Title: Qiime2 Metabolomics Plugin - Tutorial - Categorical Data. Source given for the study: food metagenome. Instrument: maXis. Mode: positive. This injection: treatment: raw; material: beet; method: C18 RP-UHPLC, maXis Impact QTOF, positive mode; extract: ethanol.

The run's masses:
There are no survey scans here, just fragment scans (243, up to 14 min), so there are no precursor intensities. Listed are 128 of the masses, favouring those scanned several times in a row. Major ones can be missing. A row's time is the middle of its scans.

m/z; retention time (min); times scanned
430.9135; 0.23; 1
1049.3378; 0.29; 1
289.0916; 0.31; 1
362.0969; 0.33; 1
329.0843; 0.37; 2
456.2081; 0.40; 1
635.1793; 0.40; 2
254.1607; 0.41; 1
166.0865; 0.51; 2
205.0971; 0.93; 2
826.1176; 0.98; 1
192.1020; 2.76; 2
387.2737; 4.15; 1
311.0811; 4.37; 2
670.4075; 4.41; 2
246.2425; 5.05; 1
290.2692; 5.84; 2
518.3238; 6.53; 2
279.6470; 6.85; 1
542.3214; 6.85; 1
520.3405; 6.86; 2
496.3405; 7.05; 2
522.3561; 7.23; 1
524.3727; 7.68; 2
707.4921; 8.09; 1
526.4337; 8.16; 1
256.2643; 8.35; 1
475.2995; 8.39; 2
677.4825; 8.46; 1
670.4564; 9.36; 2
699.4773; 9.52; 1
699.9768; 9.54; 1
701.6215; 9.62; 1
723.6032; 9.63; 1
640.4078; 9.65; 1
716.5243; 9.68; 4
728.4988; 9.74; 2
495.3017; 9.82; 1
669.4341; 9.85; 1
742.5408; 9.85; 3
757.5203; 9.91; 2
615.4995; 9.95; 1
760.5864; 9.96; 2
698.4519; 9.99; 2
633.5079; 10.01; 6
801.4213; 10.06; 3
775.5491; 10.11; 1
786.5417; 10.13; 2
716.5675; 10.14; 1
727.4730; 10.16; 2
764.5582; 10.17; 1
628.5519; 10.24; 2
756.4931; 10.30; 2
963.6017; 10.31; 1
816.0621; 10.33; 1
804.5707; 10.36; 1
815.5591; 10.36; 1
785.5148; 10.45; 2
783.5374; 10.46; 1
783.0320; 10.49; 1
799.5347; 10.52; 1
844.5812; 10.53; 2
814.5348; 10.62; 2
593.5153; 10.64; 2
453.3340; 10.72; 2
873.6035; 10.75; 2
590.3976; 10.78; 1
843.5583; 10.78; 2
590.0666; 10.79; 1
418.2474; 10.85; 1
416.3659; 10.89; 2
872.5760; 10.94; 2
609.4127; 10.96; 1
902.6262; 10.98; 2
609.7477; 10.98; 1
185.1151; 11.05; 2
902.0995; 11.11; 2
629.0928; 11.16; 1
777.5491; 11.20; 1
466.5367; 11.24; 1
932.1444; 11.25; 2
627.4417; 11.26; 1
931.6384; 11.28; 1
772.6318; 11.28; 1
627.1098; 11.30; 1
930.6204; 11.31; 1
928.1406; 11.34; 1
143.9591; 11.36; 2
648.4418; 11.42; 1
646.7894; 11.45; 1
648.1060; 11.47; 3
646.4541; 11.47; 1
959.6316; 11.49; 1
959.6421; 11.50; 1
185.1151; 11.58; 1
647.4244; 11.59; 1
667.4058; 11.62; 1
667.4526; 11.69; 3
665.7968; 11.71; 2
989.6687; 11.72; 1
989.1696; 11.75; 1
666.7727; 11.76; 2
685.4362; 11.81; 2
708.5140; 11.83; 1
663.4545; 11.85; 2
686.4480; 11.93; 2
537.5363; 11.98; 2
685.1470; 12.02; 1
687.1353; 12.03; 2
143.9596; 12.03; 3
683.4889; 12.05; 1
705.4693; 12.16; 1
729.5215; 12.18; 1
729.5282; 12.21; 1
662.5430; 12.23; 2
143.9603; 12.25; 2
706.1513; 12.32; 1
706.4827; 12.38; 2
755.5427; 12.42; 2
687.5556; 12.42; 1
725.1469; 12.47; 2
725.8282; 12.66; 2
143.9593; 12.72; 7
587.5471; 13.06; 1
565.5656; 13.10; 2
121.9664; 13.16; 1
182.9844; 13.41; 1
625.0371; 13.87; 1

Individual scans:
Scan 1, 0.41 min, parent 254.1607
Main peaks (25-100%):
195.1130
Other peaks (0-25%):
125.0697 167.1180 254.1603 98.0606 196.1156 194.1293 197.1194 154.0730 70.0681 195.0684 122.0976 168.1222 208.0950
[M+H]+ of C11H19N5O2; a weak lead is Verpacamide A, NC(N)=NCCCC1NC(=O)C2CCCN2C1=O or something close to it. Estimated probability 0.68.
Fragment ions:
- 98.0606 C5H8NO+
- 167.1180 C9H15N2O+
- 194.1293 C10H16N3O+
- 195.1130 C10H15N2O2+
- 254.1603 C11H20N5O2+ (precursor)

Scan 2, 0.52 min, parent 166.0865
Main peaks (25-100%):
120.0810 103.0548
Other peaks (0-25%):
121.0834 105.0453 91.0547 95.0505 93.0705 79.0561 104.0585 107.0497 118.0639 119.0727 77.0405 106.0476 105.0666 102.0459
Level 2: Phenylalanine | C9H11NO2 | [M+H]+ | NC(Cc1ccccc1)C(=O)O.
Fragment ions:
- 91.0547 C7H7+ benzyl/tropylium
- 93.0705 C7H9+
- 95.0505 C6H7O+
- 103.0548 C8H7+
- 120.0810 C8H10N+ phenylalanine immonium

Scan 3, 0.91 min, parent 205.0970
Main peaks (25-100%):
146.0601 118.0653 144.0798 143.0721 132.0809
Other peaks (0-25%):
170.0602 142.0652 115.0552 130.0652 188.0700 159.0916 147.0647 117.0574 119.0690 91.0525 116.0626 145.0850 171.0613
Tryptophan, C11H12N2O2, [M+H]+, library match (level 2). SMILES NC(Cc1c[nH]c2ccccc12)C(=O)O Isomers are not excluded.
Fragment ions:
- 115.0552 C9H7+
- 118.0653 C8H8N+
- 130.0652 C9H8N+ indolylmethyl (quinolinium)
- 132.0809 C9H10N+
- 142.0652 C10H8N+
- 146.0601 C9H8NO+
- 159.0916 C10H11N2+ tryptophan immonium
- 170.0602 C11H8NO+

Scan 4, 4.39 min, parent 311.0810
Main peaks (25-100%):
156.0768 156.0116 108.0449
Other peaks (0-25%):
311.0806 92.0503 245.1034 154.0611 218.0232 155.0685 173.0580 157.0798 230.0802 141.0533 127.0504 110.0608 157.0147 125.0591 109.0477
Likely Sulfadimethoxine, COc1cc(NS(=O)(=O)c2ccc(N)cc2)nc(OC)n1 (C12H14N4O4S, [M+H]+). Estimated probability 0.79.
Fragment ions:
- 92.0503 C6H6N+
- 108.0449 C6H6NO+
- 154.0611 C6H8N3O2+
- 156.0116 C6H6NO2S+
- 156.0768 C6H10N3O2+
- 218.0232 C6H8N3O4S+
- 245.1034 C12H13N4O2+
- 311.0806 C12H15N4O4S+ (precursor)
Candidates for C12H14N4O4S [M+H]+, with the chance of each:
- Sulfadimethoxine, COc1cc(NS(=O)(=O)c2ccc(N)cc2)nc(OC)n1 (0.79)
- sulphamoprine, COc1cc(OC)nc(NS(=O)(=O)c2ccc(N)cc2)n1 (0.09)
- Sulfadoxine, COc1ncnc(NS(=O)(=O)c2ccc(N)cc2)c1OC (0.05)
- not listed (0.07)

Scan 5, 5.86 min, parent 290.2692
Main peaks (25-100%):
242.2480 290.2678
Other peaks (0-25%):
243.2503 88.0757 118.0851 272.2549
Likely formula C16H35NO3 ([M+H]+, ion C16H36NO3+). Estimated probability 0.81. Likely class: Organonitrogen compounds.
Fragment ions:
- 88.0757 C4H10NO+
- 242.2480 C15H32NO+
- 290.2678 C16H36NO3+ (precursor)
Candidates for C16H35NO3 [M+H]+, with the chance of each:
- N,N-bis(2-hydroxyethyl)dodecan-1-amine oxide, CCCCCCCCCCCC[N+]([O-])(CCO)CCO (0.46)
- not listed (0.54)

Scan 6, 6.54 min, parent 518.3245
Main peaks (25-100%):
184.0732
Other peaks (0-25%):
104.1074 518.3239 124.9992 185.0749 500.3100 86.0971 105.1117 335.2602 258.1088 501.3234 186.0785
[M+H]+ of LPC 18:3, C26H48NO7P (rule-based lipid annotation). The chain is known only by its carbons and double bonds.
Fragment ions:
- 86.0971 C5H12N+
- 104.1074 C5H14NO+
- 184.0732 C5H15NO4P+
- 518.3239 C26H49NO7P+ (precursor)

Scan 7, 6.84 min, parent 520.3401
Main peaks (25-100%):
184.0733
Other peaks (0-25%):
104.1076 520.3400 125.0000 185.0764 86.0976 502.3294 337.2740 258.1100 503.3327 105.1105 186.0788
Lipid: LPC 18:2 (C26H50NO7P, [M+H]+). The chain is known only by its carbons and double bonds.
Fragment ions:
- 86.0976 C5H12N+
- 104.1076 C5H14NO+
- 125.0000 C2H6O4P+
- 184.0733 C5H15NO4P+
- 520.3400 C26H51NO7P+ (precursor)

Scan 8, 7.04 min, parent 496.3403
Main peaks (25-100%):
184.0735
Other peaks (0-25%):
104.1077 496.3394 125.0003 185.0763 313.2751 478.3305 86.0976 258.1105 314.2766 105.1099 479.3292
lysophosphatidylcholine; LPC 16:0; C24H50NO7P; [M+H]+.
Fragment ions:
- 86.0976 C5H12N+
- 104.1077 C5H14NO+
- 125.0003 C2H6O4P+
- 184.0735 C5H15NO4P+
- 313.2751 C19H37O3+
- 478.3305 C24H49NO6P+
- 496.3394 C24H51NO7P+ (precursor)

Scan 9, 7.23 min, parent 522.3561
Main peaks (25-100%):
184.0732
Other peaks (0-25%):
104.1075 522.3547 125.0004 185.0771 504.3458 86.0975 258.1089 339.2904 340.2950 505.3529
Lipid: LPC 18:1 (C26H52NO7P, [M+H]+). Double-bond position and branching are not determined.
Fragment ions:
- 86.0975 C5H12N+
- 104.1075 C5H14NO+
- 125.0004 C2H6O4P+
- 184.0732 C5H15NO4P+
- 339.2904 C21H39O3+
- 504.3458 C26H51NO6P+
- 522.3547 C26H53NO7P+ (precursor)

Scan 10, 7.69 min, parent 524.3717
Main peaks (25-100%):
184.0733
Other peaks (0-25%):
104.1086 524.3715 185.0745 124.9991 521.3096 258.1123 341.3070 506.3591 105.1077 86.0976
Level 3: LPC 18:0 | C26H54NO7P | [M+H]+. Branching and the place of the chain on the backbone are not determined.
Fragment ions:
- 184.0733 C5H15NO4P+
- 524.3715 C26H55NO7P+ (precursor)

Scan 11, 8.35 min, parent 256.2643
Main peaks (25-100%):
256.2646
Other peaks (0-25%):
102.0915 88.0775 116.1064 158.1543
[M+H]+ of C16H33NO; a weak lead is Palmitamide, CCCCCCCCCCCCCCCC(N)=O or something close to it. Estimated probability 0.67. Likely class: Fatty Acyls.
Fragment ions:
- 102.0915 C5H12NO+
- 158.1543 C9H20NO+
- 256.2646 C16H34NO+ (precursor)
Candidates for C16H33NO [M+H]+, with the chance of each:
- Palmitamide, CCCCCCCCCCCCCCCC(N)=O (0.49)
- N-methylpentadecanamide, CCCCCCCCCCCCCCC(=O)NC (0.05)
- not listed (0.46)

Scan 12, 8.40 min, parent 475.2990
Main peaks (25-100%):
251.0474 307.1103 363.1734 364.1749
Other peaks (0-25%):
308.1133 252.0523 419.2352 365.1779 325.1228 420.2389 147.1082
Likely formula C28H43O4P ([M+H]+, ion C28H44O4P+). Estimated probability 0.90.
Fragment ions:
- 251.0474 C12H12O4P+
- 307.1103 C16H20O4P+
- 363.1734 C20H28O4P+
- 419.2352 C24H36O4P+

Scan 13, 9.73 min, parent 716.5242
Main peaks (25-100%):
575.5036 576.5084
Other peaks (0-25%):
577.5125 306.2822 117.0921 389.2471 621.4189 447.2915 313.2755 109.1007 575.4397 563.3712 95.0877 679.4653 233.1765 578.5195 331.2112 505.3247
phosphatidylethanolamine; PE 34:2; C39H74NO8P; [M+H]+. Sum composition; the individual chains are not resolved.
Fragment ions:
- 109.1007 C8H13+
- 117.0921 C6H13O2+
- 306.2822 C20H36NO+
- 313.2755 C19H37O3+
- 389.2471 C20H38O5P+
- 447.2915 C23H44O6P+
- 563.3712 C29H56O8P+
- 575.5036 C37H67O4+

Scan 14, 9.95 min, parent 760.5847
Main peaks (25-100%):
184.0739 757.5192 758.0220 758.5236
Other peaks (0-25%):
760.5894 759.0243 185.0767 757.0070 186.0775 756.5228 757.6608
phosphatidylcholine; PC 34:1; C42H82NO8P; [M+H]+. Only the total of carbons and double bonds is known.
Fragment ions:
- 184.0739 C5H15NO4P+
- 760.5894 C42H83NO8P+ (precursor)

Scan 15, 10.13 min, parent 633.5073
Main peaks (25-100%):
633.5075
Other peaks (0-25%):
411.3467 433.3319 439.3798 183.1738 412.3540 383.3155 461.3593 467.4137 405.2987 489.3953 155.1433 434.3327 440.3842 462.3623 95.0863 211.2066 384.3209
Likely formula C37H70O6 ([M+Na]+, ion C37H70NaO6+). Estimated probability 0.99.
Fragment ions:
- 95.0863 C7H11+
- 155.1433 C10H19O+
- 211.2066 C14H27O+
- 405.2987 C23H42NaO4+
- 433.3319 C25H46NaO4+
- 467.4137 C29H55O4+
- 489.3953 C29H54NaO4+
- 633.5075 C37H70NaO6+ (precursor)

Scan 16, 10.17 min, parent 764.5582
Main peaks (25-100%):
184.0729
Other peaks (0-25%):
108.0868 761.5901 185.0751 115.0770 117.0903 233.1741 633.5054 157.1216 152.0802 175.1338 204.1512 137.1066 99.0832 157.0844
Lipid: PC O-36:6 (C44H78NO7P, [M+H]+). Sum composition; the individual chains are not resolved.
Fragment ions:
- 175.1338 C9H19O3+
- 633.5054 C39H70O4P+

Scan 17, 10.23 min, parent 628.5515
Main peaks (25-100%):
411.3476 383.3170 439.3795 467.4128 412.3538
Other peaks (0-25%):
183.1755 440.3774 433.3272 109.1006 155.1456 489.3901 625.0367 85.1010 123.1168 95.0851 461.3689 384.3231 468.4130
[M+NH4]+ of TG 34:0, C37H70O6 (rule-based lipid annotation).
Fragment ions:
- 85.1010 C6H13+
- 95.0851 C7H11+
- 123.1168 C9H15+
- 183.1755 C12H23O+
- 383.3170 C23H43O4+
- 411.3476 C25H47O4+
- 439.3795 C27H51O4+
- 440.3774 C26H50NO4+
- 467.4128 C29H55O4+

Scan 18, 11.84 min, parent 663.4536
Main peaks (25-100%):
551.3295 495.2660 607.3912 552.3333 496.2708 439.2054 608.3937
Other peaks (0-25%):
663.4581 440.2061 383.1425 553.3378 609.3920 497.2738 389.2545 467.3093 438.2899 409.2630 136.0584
Neutral formula C42H63O4P ([M+H]+); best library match Tris(2,4-di-tert-butylphenyl)phosphate, SMILES c1(OP(=O)(Oc2ccc(C(C)(C)C)cc2C(C)(C)C)Oc2ccc(C(C)(C)C)cc2C(C)(C)C)ccc(C(C)(C)C)cc1C(C)(C)C. No standard was run, so an isomer is possible.
Fragment ions:
- 383.1425 C22H24O4P+
- 439.2054 C26H32O4P+
- 495.2660 C30H40O4P+
- 551.3295 C34H48O4P+
- 607.3912 C38H56O4P+
- 663.4581 C42H64O4P+ (precursor)

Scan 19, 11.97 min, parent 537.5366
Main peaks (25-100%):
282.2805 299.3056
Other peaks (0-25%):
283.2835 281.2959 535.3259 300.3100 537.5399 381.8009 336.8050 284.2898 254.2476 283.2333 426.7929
[M+H]+ of C34H68N2O2; a weak lead is N-[2-(hexadecanoylamino)ethyl]hexadecanamide, CCCCCCCCCCCCCCCC(=O)NCCNC(=O)CCCCCCCCCCCCCCC or something close to it. Estimated probability 0.68.
Fragment ions:
- 281.2959 C18H37N2+
- 282.2805 C18H36NO+
- 299.3056 C18H39N2O+
- 537.5399 C34H69N2O2+ (precursor)

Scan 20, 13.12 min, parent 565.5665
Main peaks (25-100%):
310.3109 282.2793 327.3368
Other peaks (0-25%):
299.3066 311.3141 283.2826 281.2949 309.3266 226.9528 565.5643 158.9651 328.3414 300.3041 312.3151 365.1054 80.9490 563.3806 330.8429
Likely N-[2-(hexadecanoylamino)ethyl]octadecanamide, CCCCCCCCCCCCCCCCCC(=O)NCCNC(=O)CCCCCCCCCCCCCCC or a close isomer (C36H72N2O2, [M+H]+). Estimated probability 0.73.
Fragment ions:
- 281.2949 C18H37N2+
- 282.2793 C18H36NO+
- 299.3066 C18H39N2O+
- 309.3266 C20H41N2+
- 310.3109 C20H40NO+
- 327.3368 C20H43N2O+
- 565.5643 C36H73N2O2+ (precursor)

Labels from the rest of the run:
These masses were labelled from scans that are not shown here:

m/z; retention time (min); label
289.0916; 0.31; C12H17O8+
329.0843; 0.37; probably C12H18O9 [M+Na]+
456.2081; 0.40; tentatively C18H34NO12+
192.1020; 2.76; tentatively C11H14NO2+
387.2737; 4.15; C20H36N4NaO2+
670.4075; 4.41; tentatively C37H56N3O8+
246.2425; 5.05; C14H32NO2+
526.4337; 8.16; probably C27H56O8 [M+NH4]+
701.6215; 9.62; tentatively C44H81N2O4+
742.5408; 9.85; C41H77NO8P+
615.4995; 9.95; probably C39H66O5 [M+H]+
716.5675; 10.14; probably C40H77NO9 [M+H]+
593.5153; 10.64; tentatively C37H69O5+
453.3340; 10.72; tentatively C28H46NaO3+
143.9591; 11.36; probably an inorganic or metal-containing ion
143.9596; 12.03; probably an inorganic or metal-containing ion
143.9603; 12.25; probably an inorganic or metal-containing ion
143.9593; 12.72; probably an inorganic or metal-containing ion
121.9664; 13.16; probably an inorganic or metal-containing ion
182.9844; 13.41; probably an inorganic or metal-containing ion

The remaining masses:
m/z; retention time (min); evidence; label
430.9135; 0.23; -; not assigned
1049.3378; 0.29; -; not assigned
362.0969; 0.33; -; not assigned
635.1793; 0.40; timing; probably [2M+Na]+ of the molecule that gives 329.0843 (C12H18O9)
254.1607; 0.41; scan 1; tentatively Verpacamide A or an isomer, C11H19N5O2 [M+H]+
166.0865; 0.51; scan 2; putatively Phenylalanine, C9H11NO2 [M+H]+
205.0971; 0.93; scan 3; putatively Tryptophan, C11H12N2O2 [M+H]+
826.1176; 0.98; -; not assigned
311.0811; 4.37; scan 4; likely Sulfadimethoxine, C12H14N4O4S [M+H]+, often an added standard
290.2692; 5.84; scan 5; probably C16H35NO3 [M+H]+
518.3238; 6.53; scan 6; LPC 18:3, C26H48NO7P [M+H]+
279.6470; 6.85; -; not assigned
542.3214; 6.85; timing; probably [M+Na]+ of the molecule that gives 520.3405 (LPC 18:2)
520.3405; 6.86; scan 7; LPC 18:2, C26H50NO7P [M+H]+
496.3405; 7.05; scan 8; LPC 16:0, C24H50NO7P [M+H]+
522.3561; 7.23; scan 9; LPC 18:1, C26H52NO7P [M+H]+
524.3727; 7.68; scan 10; LPC 18:0, C26H54NO7P [M+H]+
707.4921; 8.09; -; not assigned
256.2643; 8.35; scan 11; tentatively Palmitamide or an isomer, C16H33NO [M+H]+, usually a lab contaminant
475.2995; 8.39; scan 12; probably C28H43O4P [M+H]+
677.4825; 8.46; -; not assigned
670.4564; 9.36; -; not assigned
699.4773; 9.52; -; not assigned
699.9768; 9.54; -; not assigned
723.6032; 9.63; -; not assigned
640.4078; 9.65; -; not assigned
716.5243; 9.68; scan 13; PE 34:2, C39H74NO8P [M+H]+
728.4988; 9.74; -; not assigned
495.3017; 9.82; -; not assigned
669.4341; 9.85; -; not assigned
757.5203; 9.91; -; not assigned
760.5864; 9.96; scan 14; PC 34:1, C42H82NO8P [M+H]+
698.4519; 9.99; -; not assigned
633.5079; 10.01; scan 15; probably C37H70O6 [M+Na]+
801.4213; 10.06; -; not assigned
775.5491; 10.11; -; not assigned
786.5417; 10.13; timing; probably [M+Na]+ of the molecule that gives 764.5582 (PC O-36:6)
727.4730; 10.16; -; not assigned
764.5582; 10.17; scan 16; PC O-36:6, C44H78NO7P [M+H]+
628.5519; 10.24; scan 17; TG 34:0, C37H70O6 [M+NH4]+
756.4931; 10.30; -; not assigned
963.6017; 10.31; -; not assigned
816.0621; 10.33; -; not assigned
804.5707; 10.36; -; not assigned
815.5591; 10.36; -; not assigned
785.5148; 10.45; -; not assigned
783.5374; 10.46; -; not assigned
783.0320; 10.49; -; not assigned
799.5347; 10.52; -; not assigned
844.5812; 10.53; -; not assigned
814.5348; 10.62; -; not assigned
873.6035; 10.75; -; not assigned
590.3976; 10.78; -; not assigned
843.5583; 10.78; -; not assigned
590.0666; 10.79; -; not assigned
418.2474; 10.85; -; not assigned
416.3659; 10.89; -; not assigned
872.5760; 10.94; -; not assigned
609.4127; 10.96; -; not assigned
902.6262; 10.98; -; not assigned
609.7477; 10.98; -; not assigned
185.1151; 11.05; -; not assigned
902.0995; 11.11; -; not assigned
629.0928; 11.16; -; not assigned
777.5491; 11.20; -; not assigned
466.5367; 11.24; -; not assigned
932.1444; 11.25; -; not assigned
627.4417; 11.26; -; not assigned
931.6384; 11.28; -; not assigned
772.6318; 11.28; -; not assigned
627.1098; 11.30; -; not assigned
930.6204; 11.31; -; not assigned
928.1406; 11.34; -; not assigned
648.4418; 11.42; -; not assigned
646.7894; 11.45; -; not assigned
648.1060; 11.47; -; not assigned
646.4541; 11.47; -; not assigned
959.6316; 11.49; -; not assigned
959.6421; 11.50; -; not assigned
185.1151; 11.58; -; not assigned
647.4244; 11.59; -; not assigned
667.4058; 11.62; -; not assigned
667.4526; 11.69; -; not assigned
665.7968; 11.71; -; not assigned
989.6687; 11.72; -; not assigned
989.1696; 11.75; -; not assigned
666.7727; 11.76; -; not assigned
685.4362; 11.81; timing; probably [M+Na]+ of the molecule that gives 663.4545 (putatively Tris(2,4-di-tert-butylphenyl)phosphate), usually a lab contaminant
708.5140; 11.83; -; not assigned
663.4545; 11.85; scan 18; putatively Tris(2,4-di-tert-butylphenyl)phosphate, C42H63O4P [M+H]+, usually a lab contaminant
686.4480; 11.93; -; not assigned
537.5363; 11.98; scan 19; tentatively N-[2-(hexadecanoylamino)ethyl]hexadecanamide or an isomer, C34H68N2O2 [M+H]+, usually a lab contaminant
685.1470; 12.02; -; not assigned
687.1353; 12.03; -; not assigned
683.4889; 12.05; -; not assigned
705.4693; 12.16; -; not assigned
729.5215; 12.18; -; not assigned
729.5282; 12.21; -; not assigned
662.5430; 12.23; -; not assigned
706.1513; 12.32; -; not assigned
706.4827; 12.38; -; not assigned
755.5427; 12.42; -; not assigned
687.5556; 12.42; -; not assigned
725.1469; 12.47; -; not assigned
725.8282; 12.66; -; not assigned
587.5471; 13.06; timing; probably [M+Na]+ of the molecule that gives 565.5656 (likely N-[2-(hexadecanoylamino)ethyl]octadecanamide or an isomer), usually a lab contaminant
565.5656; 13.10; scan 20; likely N-[2-(hexadecanoylamino)ethyl]octadecanamide or an isomer, C36H72N2O2 [M+H]+, usually a lab contaminant
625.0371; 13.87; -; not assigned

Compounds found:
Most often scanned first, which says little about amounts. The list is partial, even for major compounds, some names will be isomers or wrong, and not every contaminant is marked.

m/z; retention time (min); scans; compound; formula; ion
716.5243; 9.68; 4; PE 34:2; C39H74NO8P; [M+H]+
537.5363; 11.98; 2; tentatively N-[2-(hexadecanoylamino)ethyl]hexadecanamide or an isomer, usually a lab contaminant; C34H68N2O2; [M+H]+
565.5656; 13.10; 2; likely N-[2-(hexadecanoylamino)ethyl]octadecanamide or an isomer, usually a lab contaminant; C36H72N2O2; [M+H]+
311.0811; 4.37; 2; likely Sulfadimethoxine, often an added standard; C12H14N4O4S; [M+H]+
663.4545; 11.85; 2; putatively Tris(2,4-di-tert-butylphenyl)phosphate, usually a lab contaminant; C42H63O4P; [M+H]+
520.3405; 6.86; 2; LPC 18:2; C26H50NO7P; [M+H]+
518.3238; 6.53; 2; LPC 18:3; C26H48NO7P; [M+H]+
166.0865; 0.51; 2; putatively Phenylalanine; C9H11NO2; [M+H]+
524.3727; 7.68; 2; LPC 18:0; C26H54NO7P; [M+H]+
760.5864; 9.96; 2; PC 34:1; C42H82NO8P; [M+H]+
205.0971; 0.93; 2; putatively Tryptophan; C11H12N2O2; [M+H]+
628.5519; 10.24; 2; TG 34:0; C37H70O6; [M+NH4]+
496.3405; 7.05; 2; LPC 16:0; C24H50NO7P; [M+H]+
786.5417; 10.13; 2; PC O-36:6; C44H78NO7P; probably [M+Na]+
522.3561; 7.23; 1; LPC 18:1; C26H52NO7P; [M+H]+
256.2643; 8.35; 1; tentatively Palmitamide or an isomer, usually a lab contaminant; C16H33NO; [M+H]+
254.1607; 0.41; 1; tentatively Verpacamide A or an isomer; C11H19N5O2; [M+H]+